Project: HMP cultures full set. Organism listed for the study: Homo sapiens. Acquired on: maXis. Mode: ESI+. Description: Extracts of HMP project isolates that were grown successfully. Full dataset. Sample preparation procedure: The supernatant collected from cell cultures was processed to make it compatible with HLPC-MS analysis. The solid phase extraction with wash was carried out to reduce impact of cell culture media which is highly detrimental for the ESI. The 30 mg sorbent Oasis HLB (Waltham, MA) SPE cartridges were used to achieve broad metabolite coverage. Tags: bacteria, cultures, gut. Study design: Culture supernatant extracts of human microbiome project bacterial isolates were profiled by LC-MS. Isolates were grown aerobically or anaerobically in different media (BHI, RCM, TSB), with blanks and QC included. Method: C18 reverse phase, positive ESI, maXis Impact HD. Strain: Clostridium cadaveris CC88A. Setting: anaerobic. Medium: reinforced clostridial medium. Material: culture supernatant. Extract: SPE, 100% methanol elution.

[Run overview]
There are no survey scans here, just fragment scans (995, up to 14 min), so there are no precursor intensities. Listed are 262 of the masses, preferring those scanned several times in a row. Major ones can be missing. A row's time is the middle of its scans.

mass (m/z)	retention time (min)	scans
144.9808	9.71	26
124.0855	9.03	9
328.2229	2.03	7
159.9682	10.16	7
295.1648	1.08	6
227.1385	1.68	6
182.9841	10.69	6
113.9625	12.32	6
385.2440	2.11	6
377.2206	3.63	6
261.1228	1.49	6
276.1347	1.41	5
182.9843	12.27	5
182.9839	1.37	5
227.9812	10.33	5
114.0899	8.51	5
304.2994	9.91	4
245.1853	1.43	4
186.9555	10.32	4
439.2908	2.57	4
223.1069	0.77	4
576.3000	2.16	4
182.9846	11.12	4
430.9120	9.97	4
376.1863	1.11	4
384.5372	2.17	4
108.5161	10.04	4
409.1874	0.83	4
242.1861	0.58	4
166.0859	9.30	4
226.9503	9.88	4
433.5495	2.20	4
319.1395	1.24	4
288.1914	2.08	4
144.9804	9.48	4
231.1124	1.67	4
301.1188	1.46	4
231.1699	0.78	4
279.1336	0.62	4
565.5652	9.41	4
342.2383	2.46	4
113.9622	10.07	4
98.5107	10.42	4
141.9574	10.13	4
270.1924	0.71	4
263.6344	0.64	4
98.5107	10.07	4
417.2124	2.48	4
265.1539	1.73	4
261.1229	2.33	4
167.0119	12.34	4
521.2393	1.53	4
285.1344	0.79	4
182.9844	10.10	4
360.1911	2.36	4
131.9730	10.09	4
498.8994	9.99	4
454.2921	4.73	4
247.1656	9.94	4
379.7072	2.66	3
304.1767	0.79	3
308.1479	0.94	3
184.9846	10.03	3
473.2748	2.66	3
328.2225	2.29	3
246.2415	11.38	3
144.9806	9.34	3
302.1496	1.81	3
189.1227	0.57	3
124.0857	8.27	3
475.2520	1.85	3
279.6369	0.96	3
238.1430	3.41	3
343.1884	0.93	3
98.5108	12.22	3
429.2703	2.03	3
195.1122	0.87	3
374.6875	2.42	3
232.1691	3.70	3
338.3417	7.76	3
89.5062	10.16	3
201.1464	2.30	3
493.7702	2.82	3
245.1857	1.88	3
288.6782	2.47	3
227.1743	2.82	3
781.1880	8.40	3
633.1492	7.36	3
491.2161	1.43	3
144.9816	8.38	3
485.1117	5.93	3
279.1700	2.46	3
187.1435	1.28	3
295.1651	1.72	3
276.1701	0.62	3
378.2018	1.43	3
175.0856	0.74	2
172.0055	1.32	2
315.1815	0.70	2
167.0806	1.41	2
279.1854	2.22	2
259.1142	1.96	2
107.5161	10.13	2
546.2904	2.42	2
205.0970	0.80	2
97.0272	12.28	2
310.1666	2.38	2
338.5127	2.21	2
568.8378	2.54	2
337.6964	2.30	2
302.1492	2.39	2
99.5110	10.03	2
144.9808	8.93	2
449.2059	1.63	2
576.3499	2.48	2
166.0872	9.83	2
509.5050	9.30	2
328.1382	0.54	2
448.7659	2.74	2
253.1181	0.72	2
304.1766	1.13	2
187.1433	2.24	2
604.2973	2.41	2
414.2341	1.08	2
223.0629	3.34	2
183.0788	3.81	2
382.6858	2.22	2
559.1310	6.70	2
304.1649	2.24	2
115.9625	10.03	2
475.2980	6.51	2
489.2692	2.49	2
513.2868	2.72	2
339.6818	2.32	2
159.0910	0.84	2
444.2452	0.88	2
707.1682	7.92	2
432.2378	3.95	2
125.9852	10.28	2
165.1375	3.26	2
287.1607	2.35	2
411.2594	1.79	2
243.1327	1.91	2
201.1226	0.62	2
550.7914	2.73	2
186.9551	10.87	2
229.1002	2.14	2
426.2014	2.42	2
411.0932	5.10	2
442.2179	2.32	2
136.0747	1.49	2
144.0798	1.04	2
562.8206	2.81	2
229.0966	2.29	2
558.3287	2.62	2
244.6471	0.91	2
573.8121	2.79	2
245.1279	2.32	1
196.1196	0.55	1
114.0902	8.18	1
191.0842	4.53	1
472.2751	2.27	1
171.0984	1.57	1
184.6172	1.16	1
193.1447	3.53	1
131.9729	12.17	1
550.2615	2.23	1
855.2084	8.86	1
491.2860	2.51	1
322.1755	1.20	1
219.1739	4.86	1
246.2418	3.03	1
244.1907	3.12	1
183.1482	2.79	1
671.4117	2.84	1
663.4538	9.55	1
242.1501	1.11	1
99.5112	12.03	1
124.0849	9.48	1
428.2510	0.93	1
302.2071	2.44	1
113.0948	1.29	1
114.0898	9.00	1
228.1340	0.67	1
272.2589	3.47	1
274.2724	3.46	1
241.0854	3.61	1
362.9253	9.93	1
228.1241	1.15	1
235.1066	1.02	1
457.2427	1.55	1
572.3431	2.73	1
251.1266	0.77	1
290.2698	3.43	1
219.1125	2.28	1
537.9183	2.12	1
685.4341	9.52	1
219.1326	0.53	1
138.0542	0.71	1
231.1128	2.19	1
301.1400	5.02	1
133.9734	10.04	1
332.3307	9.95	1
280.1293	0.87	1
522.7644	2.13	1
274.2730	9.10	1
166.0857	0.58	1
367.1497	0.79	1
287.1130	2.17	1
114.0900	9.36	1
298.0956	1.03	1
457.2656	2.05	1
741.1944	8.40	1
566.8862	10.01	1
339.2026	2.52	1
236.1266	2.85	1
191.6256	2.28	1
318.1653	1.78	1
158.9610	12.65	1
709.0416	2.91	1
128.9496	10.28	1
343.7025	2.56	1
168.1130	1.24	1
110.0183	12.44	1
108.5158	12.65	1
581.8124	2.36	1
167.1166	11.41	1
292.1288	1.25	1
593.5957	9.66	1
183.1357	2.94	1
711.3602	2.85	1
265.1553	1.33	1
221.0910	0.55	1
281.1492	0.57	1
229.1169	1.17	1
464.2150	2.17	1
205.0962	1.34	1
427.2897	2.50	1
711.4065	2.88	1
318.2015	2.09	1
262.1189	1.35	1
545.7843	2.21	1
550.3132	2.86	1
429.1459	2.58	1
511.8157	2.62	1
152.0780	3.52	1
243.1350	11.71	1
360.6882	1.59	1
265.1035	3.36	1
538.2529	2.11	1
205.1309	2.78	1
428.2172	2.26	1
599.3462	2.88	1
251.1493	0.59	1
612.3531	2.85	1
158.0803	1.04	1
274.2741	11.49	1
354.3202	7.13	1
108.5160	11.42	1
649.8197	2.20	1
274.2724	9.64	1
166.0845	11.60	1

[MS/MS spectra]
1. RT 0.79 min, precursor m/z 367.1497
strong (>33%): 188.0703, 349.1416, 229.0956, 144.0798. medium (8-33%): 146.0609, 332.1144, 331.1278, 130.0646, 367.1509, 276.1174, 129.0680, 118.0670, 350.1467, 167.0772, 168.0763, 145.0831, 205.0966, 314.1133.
Mass differences fit 2 H2O to 331.1278, C6H10O5 to 205.0966. Fragments: 229.0956 C13H13N2O2+, 188.0703 C11H10NO2+, 144.0798 C10H10N+. [M+H]+ of C17H22N2O7; best candidate, uncertain: 1-beta-D-Glucopyranosyl-L-tryptophan, NC(Cc1cn(C2OC(CO)C(O)C(O)C2O)c2ccccc12)C(=O)O. Estimated probability 0.50.
Possible structures for C17H22N2O7 [M+H]+ (probability): 1-beta-D-Glucopyranosyl-L-tryptophan, NC(Cc1cn(C2OC(CO)C(O)C(O)C2O)c2ccccc12)C(=O)O, p=0.50; Tryptophan 2-C-mannoside, NC(Cc1c(C2OC(CO)C(O)C(O)C2O)[nH]c2ccccc12)C(=O)O, p=0.16; NC(Cc1c[nH]c2ccccc12)C(=O)OC1C(O)OC(CO)C(O)C1O, p=0.05; NC(Cc1c[nH]c2ccccc12)C(=O)OCC1OC(O)C(O)C(O)C1O, p=0.05; not listed, p=0.24

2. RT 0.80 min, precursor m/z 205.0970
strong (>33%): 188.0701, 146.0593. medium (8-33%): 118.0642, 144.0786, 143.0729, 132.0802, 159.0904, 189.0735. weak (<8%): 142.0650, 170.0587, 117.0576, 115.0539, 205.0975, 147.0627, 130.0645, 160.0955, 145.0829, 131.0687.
Neutral formula C11H12N2O2 ([M+H]+); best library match Tryptophan, SMILES NC(Cc1c[nH]c2ccccc12)C(=O)O. Compound class: Organoheterocyclic compounds / Indoles and derivatives.

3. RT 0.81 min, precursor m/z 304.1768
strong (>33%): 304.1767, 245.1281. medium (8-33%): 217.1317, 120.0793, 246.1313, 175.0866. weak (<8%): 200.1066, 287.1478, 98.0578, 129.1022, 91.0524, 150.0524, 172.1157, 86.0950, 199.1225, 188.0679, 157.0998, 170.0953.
Peaks explained: 245.1281 C14H17N2O2+, 120.0793 C8H10N+. Likely N=C(N)NCCCC1NC(=O)C(Cc2ccccc2)NC1=O or a close isomer (C15H21N5O2, [M+H]+). Estimated probability 0.76. Class: Carboxylic acids and derivatives.

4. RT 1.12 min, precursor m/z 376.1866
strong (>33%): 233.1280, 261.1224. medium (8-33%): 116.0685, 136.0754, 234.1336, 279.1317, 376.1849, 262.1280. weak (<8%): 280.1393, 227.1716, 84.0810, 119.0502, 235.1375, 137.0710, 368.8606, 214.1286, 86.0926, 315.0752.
Likely Pro-Tyr-Pro, O=C(NC(Cc1ccc(O)cc1)C(=O)N1CCCC1C(=O)O)C1CCCN1 or a close isomer (C19H25N3O5, [M+H]+). Estimated probability 0.74.

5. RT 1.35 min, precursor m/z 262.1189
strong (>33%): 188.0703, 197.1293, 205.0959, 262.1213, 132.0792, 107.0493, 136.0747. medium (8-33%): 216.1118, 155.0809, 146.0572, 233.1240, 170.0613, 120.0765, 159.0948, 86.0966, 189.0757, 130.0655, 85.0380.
Mass differences fit CH2O2 to 216.1118. Fragment formulas: 205.0959 C11H13N2O2+, 188.0703 C11H10NO2+. [M+H]+ of C13H15N3O3; a weak lead is Glycyl-tryptophan, NCC(=O)NC(Cc1c[nH]c2ccccc12)C(=O)O or something close to it. Estimated probability 0.63. Class: Carboxylic acids and derivatives.

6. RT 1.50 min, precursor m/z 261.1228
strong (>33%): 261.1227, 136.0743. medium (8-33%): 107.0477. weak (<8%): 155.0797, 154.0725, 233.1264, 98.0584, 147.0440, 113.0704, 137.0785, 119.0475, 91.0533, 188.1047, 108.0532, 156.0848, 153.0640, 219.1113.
Losses: CO (carbon monoxide) to 233.1264. Marker ions: 136.0743 tyrosine immonium, 107.0477 hydroxybenzyl. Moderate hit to cyclo(tyrosyl-prolyl), O=C1C(Cc2ccc(O)cc2)N=C(O)C2CCCN12; C14H16N2O3 as [M+H]+. The formula is firmer than the structure. Class: Organic acids and derivatives > Carboxylic acids and derivatives.

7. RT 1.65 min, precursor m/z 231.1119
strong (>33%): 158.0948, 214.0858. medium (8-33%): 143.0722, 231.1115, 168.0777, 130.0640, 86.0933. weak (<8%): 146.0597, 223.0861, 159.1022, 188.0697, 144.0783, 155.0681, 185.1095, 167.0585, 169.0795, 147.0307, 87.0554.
Assigned product ions: 214.0858 C13H12NO2+, 158.0948 C11H12N+, 146.0597 C9H8NO+, 130.0640 C9H8N+. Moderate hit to Tetrahydroharman-3-carboxylic acid, CC1NC(C(=O)O)Cc2c1[nH]c1ccccc21; C13H14N2O2 as [M+H]+. The formula is firmer than the structure. Compound class: Alkaloids and derivatives / Harmala alkaloids.

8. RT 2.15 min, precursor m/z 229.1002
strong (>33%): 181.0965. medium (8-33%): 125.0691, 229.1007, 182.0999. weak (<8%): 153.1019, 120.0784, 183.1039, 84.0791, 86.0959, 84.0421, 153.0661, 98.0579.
Mass differences fit CH4S to 181.0965. [M+H]+ of C10H16N2O2S; a weak lead is cyclo(methionylpropyl), CSCCC1NC(=O)C2CCCN2C1=O or something close to it. Estimated probability 0.60.

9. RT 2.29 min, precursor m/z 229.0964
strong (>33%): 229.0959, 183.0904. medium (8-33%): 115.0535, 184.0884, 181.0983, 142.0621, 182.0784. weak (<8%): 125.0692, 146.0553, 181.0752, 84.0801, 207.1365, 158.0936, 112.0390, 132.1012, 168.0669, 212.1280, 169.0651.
Mass differences fit CH2O2 to 183.0904. Peaks explained: 183.0904 C12H11N2+, 115.0535 C9H7+. [M+H]+ of C13H12N2O2; best candidate, uncertain: CC1=NC(C(=O)O)Cc2c1[nH]c1ccccc21. Estimated probability 0.58.
Possible structures for C13H12N2O2 [M+H]+ (probability): CC1=NC(C(=O)O)Cc2c1[nH]c1ccccc21, p=0.58; not listed, p=0.42

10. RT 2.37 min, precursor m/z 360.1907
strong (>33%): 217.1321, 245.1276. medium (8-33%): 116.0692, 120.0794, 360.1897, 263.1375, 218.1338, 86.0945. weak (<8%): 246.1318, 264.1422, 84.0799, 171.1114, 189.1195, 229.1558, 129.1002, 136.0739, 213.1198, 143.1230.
Likely Pro-Phe-Pro, O=C(NC(Cc1ccccc1)C(=O)N1CCCC1C(=O)O)C1CCCN1 or a close isomer (C19H25N3O4, [M+H]+). Estimated probability 0.73. Class: Polypeptides.

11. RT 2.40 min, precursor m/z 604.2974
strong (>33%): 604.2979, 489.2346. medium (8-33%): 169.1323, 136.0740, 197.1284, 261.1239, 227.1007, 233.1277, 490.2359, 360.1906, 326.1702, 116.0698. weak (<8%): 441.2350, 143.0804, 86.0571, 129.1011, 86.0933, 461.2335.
Fragment formulas: 489.2346 C24H33N4O7+, 261.1239 C14H17N2O3+, 197.1284 C10H17N2O2+, 169.1323 C9H17N2O+. Likely beta-casochemotide-1, CC(C)C(NC(=O)C1CCCN1C(=O)C(N)Cc1ccc(O)cc1)C(=O)NC(CCC(=O)O)C(=O)N1CCCC1C(=O)O or a close isomer (C29H41N5O9, [M+H]+). Estimated probability 0.76. Class: Polypeptides.

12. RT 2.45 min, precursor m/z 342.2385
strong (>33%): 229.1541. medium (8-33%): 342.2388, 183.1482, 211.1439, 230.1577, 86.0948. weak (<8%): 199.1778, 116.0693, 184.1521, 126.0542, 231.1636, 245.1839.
Putatively diprotin A (C17H31N3O4, [M+H]+): CCC(C)C(N)C(=O)N1CCCC1C(=O)NC(C(=O)O)C(C)CC Stereochemistry is not determined. Belongs to Organic acids and derivatives / Carboxylic acids and derivatives.

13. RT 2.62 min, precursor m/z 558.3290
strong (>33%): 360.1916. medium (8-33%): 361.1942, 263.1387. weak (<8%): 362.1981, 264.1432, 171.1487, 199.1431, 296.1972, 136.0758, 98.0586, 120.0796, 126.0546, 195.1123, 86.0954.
Likely CC(C)C(N)C(=O)NC(C(=O)N1CCCC1C(=O)N1CCCC1C(=O)NC(Cc1ccccc1)C(=O)O)C(C)C or a close isomer (C29H43N5O6, [M+H]+). Estimated probability 0.78. Class: Polypeptides.

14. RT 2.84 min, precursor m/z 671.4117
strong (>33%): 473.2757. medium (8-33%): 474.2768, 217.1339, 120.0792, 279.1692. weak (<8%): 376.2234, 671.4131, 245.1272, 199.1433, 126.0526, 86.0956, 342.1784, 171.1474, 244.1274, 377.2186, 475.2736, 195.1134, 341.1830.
[M+H]+ of C35H54N6O7; a weak lead is CC(C)CC(NC(=O)C(Cc1ccccc1)NC(=O)C1CCCN1C(=O)C1CCCN1C(=O)C(NC(=O)C(N)C(C)C)C(C)C)C(=O)O or something close to it. Estimated probability 0.56. Class: Polypeptides.

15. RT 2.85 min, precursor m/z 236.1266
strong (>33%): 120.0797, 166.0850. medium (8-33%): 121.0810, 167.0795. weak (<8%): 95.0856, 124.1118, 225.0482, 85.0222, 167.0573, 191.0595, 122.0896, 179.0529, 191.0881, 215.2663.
[M+H]+ of C13H17NO3; best candidate, uncertain: Phe-C4:0, CCCC(=O)NC(Cc1ccccc1)C(=O)O. Estimated probability 0.52. Class: Carboxylic acids and derivatives.
Possible structures for C13H17NO3 [M+H]+ (probability): Phe-C4:0, CCCC(=O)NC(Cc1ccccc1)C(=O)O, p=0.52; 2-(2-methylpropanoylamino)-3-phenylpropanoic acid, CC(C)C(=O)NC(Cc1ccccc1)C(=O)O, p=0.18; not listed, p=0.30

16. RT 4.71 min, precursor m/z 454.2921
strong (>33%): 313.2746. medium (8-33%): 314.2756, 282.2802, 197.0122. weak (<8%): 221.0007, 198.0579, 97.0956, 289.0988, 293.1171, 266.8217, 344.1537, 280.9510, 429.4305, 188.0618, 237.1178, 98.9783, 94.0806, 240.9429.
Fragments are those of a lysophosphatidylethanolamine. Mass fits LPE 16:0, C21H44NO7P, as [M+H]+.

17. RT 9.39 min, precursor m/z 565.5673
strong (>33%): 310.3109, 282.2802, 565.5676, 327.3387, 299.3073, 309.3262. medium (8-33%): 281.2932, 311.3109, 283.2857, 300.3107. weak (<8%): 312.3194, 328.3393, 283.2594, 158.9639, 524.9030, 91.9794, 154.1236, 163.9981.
Likely N-[2-(hexadecanoylamino)ethyl]octadecanamide, CCCCCCCCCCCCCCCCCC(=O)NCCNC(=O)CCCCCCCCCCCCCCC or a close isomer (C36H72N2O2, [M+H]+). Estimated probability 0.74. Class: Fatty Acyls. A better scan would help confirm this.

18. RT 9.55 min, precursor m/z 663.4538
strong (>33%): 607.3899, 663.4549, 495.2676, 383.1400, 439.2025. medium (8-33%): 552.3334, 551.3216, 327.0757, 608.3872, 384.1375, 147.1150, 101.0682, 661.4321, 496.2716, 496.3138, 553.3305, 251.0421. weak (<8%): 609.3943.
Losses: C4H8 (butene) to 607.3899. Tentative: Tris(2,4-di-tert-butylphenyl)phosphate (C42H63O4P, [M+H]+), CC(C)(C)c1ccc(OP(=O)(Oc2ccc(C(C)(C)C)cc2C(C)(C)C)Oc2ccc(C(C)(C)C)cc2C(C)(C)C)c(C(C)(C)C)c1, or a close isomer. Belongs to Organic acids and derivatives / Organic phosphoric acids and derivatives.

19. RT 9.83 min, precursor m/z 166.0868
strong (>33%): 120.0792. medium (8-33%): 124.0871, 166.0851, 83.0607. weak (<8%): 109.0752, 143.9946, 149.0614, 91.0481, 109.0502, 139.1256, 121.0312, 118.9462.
[M+H]+ of C9H11NO2; best candidate, uncertain: Phenylalanine, NC(Cc1ccccc1)C(=O)O. Estimated probability 0.52.
Possible structures for C9H11NO2 [M+H]+ (probability): Phenylalanine, NC(Cc1ccccc1)C(=O)O, p=0.52; not listed, p=0.48

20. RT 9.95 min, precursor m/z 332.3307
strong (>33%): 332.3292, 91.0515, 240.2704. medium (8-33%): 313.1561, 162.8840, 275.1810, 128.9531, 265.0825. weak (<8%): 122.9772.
[M]+ of C23H42N; a weak lead is Benzyl-dimethyl-tetradecylammonium, CCCCCCCCCCCCCC[N+](C)(C)Cc1ccccc1 or something close to it.

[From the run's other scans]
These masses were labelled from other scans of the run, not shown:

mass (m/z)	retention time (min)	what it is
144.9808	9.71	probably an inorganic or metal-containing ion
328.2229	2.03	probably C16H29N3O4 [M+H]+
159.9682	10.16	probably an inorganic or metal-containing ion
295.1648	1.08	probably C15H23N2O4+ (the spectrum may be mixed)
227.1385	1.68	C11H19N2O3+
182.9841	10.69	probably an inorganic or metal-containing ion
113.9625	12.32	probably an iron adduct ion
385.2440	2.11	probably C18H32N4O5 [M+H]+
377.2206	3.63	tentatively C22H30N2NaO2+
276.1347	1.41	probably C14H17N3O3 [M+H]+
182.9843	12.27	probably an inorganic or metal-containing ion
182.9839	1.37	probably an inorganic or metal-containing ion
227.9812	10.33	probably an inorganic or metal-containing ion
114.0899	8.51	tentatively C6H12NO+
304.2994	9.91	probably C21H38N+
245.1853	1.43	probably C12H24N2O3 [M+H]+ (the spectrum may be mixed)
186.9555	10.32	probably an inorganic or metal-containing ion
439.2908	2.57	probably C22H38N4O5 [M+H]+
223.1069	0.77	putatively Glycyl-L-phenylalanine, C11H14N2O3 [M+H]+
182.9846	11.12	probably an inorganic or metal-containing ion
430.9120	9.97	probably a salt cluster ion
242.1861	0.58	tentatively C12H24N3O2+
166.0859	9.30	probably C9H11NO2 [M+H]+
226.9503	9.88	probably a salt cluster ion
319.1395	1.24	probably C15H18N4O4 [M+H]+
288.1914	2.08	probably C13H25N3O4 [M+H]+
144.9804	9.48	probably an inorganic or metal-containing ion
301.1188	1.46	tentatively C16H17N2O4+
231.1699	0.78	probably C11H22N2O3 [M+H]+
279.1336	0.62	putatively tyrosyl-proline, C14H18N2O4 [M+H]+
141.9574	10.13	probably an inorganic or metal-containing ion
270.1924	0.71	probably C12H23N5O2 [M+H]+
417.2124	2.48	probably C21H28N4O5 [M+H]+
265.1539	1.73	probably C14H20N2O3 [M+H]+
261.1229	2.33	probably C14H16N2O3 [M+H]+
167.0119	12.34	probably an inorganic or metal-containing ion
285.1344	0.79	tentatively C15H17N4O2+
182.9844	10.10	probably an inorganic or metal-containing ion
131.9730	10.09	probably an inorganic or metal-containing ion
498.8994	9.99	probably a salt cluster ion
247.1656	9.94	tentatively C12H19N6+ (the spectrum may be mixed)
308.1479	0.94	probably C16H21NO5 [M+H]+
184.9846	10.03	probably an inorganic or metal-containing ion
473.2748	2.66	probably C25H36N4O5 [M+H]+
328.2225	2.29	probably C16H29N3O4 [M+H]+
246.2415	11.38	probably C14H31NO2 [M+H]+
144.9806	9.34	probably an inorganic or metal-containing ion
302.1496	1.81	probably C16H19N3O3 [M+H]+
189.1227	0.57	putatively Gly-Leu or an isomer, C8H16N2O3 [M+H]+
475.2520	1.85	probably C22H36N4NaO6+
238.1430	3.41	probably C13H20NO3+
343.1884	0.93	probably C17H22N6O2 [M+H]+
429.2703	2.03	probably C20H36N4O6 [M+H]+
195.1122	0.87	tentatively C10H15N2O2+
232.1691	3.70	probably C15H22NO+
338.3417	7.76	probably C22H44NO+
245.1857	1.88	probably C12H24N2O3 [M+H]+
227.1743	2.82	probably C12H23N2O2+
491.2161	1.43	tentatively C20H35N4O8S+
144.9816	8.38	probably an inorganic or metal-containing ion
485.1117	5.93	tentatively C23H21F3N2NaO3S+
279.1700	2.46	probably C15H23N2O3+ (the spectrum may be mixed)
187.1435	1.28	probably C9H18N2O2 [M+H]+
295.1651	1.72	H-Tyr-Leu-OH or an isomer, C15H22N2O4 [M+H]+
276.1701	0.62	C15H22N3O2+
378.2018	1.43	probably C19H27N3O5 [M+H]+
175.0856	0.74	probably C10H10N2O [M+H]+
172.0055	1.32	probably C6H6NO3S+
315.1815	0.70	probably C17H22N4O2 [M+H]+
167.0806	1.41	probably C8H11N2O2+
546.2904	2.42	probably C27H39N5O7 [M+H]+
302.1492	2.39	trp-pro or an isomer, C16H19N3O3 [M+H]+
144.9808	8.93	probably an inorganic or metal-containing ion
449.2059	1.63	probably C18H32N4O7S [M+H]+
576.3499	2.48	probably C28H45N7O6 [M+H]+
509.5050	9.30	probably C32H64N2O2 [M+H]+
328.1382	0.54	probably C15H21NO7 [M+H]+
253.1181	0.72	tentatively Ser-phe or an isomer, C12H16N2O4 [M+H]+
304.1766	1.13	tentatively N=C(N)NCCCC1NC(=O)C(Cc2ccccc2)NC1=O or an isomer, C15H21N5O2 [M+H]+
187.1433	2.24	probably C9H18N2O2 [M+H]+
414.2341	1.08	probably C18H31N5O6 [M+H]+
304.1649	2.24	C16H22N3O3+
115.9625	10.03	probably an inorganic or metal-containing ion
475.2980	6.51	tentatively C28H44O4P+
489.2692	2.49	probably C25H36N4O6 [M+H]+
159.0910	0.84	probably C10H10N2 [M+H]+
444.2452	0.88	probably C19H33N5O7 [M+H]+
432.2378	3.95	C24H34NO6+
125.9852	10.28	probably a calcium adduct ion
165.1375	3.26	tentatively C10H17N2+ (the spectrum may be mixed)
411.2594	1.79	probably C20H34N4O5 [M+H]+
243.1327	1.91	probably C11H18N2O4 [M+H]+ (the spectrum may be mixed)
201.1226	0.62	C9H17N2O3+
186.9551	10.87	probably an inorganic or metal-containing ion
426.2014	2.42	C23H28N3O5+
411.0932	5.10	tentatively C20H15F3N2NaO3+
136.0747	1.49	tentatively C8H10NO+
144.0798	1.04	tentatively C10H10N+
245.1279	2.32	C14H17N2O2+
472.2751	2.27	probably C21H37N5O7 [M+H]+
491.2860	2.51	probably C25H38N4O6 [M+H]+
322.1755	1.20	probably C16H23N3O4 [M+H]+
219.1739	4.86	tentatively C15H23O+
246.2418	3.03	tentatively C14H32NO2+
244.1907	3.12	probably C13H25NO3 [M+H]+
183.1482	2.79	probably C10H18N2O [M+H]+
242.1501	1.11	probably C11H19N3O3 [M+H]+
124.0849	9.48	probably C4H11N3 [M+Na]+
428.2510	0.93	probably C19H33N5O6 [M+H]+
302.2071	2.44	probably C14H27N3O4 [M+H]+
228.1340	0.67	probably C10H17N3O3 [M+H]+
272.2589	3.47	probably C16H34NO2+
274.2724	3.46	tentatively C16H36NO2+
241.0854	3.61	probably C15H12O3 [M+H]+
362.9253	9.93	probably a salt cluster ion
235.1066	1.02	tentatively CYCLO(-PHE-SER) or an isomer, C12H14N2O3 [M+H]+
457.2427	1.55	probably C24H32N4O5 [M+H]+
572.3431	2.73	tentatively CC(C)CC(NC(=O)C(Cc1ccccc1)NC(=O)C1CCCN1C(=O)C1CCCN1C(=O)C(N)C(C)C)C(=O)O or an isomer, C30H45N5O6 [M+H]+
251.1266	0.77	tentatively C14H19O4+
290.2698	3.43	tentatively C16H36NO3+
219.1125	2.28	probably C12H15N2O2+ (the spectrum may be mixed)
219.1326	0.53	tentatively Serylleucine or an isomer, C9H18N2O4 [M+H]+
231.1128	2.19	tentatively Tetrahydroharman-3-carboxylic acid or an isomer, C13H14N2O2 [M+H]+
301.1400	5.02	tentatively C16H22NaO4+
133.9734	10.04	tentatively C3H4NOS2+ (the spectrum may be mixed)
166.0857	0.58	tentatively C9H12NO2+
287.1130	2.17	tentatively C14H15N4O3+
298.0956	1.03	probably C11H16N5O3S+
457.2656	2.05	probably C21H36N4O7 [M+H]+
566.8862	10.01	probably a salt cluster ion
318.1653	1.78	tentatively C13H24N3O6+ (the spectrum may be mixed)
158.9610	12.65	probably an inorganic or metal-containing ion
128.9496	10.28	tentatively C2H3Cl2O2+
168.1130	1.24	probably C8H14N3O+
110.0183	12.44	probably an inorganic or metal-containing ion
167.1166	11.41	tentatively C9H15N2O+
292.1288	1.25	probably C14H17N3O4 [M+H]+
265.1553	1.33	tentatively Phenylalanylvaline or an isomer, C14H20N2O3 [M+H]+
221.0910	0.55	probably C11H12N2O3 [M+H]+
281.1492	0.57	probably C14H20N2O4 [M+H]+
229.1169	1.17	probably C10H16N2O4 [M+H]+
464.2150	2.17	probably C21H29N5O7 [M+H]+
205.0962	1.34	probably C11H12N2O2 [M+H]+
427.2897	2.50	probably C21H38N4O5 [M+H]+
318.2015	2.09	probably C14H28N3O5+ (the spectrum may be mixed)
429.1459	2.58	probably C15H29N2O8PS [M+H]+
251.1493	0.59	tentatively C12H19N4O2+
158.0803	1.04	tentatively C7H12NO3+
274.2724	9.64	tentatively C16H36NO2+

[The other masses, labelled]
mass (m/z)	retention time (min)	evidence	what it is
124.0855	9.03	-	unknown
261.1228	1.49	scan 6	tentatively cyclo(tyrosyl-prolyl) or an isomer, C14H16N2O3 [M+H]+
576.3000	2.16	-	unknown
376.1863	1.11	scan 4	likely Pro-Tyr-Pro or an isomer, C19H25N3O5 [M+H]+
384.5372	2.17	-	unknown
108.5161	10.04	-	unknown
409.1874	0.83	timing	probably [2M+H]+ of the molecule that gives 205.0970 (putatively Tryptophan)
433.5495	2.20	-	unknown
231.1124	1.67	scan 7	tentatively Tetrahydroharman-3-carboxylic acid or an isomer, C13H14N2O2 [M+H]+
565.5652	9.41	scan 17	likely N-[2-(hexadecanoylamino)ethyl]octadecanamide or an isomer, C36H72N2O2 [M+H]+, usually a lab contaminant
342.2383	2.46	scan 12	putatively diprotin A or an isomer, C17H31N3O4 [M+H]+
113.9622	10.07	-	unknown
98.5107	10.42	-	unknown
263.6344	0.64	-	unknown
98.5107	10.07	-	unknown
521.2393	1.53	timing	probably [2M+H]+ of the molecule that gives 261.1228 (tentatively cyclo(tyrosyl-prolyl) or an isomer)
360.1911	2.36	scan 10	likely Pro-Phe-Pro or an isomer, C19H25N3O4 [M+H]+
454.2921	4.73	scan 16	LPE 16:0, C21H44NO7P [M+H]+
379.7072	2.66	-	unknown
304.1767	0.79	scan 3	likely N=C(N)NCCCC1NC(=O)C(Cc2ccccc2)NC1=O or an isomer, C15H21N5O2 [M+H]+
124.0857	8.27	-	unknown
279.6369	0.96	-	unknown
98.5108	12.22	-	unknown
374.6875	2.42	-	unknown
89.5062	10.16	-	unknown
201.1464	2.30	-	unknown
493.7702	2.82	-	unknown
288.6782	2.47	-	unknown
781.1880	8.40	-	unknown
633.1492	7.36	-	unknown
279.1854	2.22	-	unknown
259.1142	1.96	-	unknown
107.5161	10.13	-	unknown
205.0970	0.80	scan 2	putatively Tryptophan, C11H12N2O2 [M+H]+
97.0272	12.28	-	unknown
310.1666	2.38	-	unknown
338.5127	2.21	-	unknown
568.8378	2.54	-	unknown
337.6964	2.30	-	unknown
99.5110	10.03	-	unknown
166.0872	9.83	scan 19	tentatively Phenylalanine, C9H11NO2 [M+H]+
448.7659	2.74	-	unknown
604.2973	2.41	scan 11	likely beta-casochemotide-1 or an isomer, C29H41N5O9 [M+H]+
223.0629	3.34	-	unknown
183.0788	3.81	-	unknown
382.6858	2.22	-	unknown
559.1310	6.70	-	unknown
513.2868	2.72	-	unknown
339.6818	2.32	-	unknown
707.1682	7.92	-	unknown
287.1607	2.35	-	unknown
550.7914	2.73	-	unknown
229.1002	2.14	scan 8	tentatively cyclo(methionylpropyl) or an isomer, C10H16N2O2S [M+H]+
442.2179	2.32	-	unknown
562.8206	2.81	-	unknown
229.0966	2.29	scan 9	tentatively CC1=NC(C(=O)O)Cc2c1[nH]c1ccccc21, C13H12N2O2 [M+H]+
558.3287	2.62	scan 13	likely CC(C)C(N)C(=O)NC(C(=O)N1CCCC1C(=O)N1CCCC1C(=O)NC(Cc1ccccc1)C(=O)O)C(C)C or an isomer, C29H43N5O6 [M+H]+
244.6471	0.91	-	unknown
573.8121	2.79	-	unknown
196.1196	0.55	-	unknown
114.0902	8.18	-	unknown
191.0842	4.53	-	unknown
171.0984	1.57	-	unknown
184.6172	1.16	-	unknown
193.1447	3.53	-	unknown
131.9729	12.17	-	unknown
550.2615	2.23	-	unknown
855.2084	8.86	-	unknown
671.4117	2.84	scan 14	tentatively CC(C)CC(NC(=O)C(Cc1ccccc1)NC(=O)C1CCCN1C(=O)C1CCCN1C(=O)C(NC(=O)C(N)C(C)C)C(C)C)C(=O)O or an isomer, C35H54N6O7 [M+H]+
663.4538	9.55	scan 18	tentatively Tris(2,4-di-tert-butylphenyl)phosphate or an isomer, C42H63O4P [M+H]+, usually a lab contaminant
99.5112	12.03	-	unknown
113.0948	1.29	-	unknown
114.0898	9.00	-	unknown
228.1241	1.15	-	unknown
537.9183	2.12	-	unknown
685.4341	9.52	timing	probably [M+Na]+ of the molecule that gives 663.4538 (tentatively Tris(2,4-di-tert-butylphenyl)phosphate or an isomer), usually a lab contaminant
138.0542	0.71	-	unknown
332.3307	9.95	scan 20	tentatively Benzyl-dimethyl-tetradecylammonium or an isomer, C23H42N [M]+, usually a lab contaminant
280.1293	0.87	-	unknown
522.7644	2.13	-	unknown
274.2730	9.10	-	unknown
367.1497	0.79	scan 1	tentatively 1-beta-D-Glucopyranosyl-L-tryptophan, C17H22N2O7 [M+H]+
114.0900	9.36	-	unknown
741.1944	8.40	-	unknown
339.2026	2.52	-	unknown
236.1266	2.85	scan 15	tentatively Phe-C4:0, C13H17NO3 [M+H]+
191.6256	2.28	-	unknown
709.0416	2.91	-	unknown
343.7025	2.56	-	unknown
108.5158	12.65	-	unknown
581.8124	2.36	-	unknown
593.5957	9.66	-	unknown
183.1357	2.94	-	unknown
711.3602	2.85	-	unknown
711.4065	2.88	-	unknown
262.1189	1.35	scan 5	tentatively Glycyl-tryptophan or an isomer, C13H15N3O3 [M+H]+
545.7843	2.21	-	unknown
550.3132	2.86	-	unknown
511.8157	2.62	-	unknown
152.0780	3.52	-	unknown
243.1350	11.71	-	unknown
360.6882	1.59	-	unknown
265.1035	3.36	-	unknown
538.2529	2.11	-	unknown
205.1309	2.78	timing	probably [M+Na]+ of the molecule that gives 183.1482 (C10H18N2O)
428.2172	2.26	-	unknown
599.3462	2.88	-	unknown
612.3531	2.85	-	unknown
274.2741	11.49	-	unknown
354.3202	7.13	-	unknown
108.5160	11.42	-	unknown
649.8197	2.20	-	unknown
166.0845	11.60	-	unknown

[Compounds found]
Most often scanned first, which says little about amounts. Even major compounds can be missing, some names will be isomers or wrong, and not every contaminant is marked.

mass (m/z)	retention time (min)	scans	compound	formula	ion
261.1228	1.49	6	tentatively cyclo(tyrosyl-prolyl) or an isomer	C14H16N2O3	[M+H]+
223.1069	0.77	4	putatively Glycyl-L-phenylalanine	C11H14N2O3	[M+H]+
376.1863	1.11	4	likely Pro-Tyr-Pro or an isomer	C19H25N3O5	[M+H]+
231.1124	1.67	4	tentatively Tetrahydroharman-3-carboxylic acid or an isomer	C13H14N2O2	[M+H]+
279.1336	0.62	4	putatively tyrosyl-proline	C14H18N2O4	[M+H]+
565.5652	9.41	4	likely N-[2-(hexadecanoylamino)ethyl]octadecanamide or an isomer, usually a lab contaminant	C36H72N2O2	[M+H]+
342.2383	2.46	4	putatively diprotin A or an isomer	C17H31N3O4	[M+H]+
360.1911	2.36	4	likely Pro-Phe-Pro or an isomer	C19H25N3O4	[M+H]+
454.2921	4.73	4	LPE 16:0	C21H44NO7P	[M+H]+
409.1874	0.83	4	putatively Tryptophan	C11H12N2O2	probably [2M+H]+
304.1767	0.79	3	likely N=C(N)NCCCC1NC(=O)C(Cc2ccccc2)NC1=O or an isomer	C15H21N5O2	[M+H]+
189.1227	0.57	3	putatively Gly-Leu or an isomer	C8H16N2O3	[M+H]+
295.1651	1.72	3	H-Tyr-Leu-OH or an isomer	C15H22N2O4	[M+H]+
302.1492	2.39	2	trp-pro or an isomer	C16H19N3O3	[M+H]+
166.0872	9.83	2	tentatively Phenylalanine	C9H11NO2	[M+H]+
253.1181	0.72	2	tentatively Ser-phe or an isomer	C12H16N2O4	[M+H]+
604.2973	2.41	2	likely beta-casochemotide-1 or an isomer	C29H41N5O9	[M+H]+
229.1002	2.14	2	tentatively cyclo(methionylpropyl) or an isomer	C10H16N2O2S	[M+H]+
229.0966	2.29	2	tentatively CC1=NC(C(=O)O)Cc2c1[nH]c1ccccc21	C13H12N2O2	[M+H]+
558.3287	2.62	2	likely CC(C)C(N)C(=O)NC(C(=O)N1CCCC1C(=O)N1CCCC1C(=O)NC(Cc1ccccc1)C(=O)O)C(C)C or an isomer	C29H43N5O6	[M+H]+
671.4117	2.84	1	tentatively CC(C)CC(NC(=O)C(Cc1ccccc1)NC(=O)C1CCCN1C(=O)C1CCCN1C(=O)C(NC(=O)C(N)C(C)C)C(C)C)C(=O)O or an isomer	C35H54N6O7	[M+H]+
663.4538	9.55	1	tentatively Tris(2,4-di-tert-butylphenyl)phosphate or an isomer, usually a lab contaminant	C42H63O4P	[M+H]+
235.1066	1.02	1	tentatively CYCLO(-PHE-SER) or an isomer	C12H14N2O3	[M+H]+
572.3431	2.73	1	tentatively CC(C)CC(NC(=O)C(Cc1ccccc1)NC(=O)C1CCCN1C(=O)C1CCCN1C(=O)C(N)C(C)C)C(=O)O or an isomer	C30H45N5O6	[M+H]+
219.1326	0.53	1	tentatively Serylleucine or an isomer	C9H18N2O4	[M+H]+
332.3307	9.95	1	tentatively Benzyl-dimethyl-tetradecylammonium or an isomer, usually a lab contaminant	C23H42N	[M]+
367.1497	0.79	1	tentatively 1-beta-D-Glucopyranosyl-L-tryptophan	C17H22N2O7	[M+H]+
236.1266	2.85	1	tentatively Phe-C4:0	C13H17NO3	[M+H]+
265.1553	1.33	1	tentatively Phenylalanylvaline or an isomer	C14H20N2O3	[M+H]+
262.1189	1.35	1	tentatively Glycyl-tryptophan or an isomer	C13H15N3O3	[M+H]+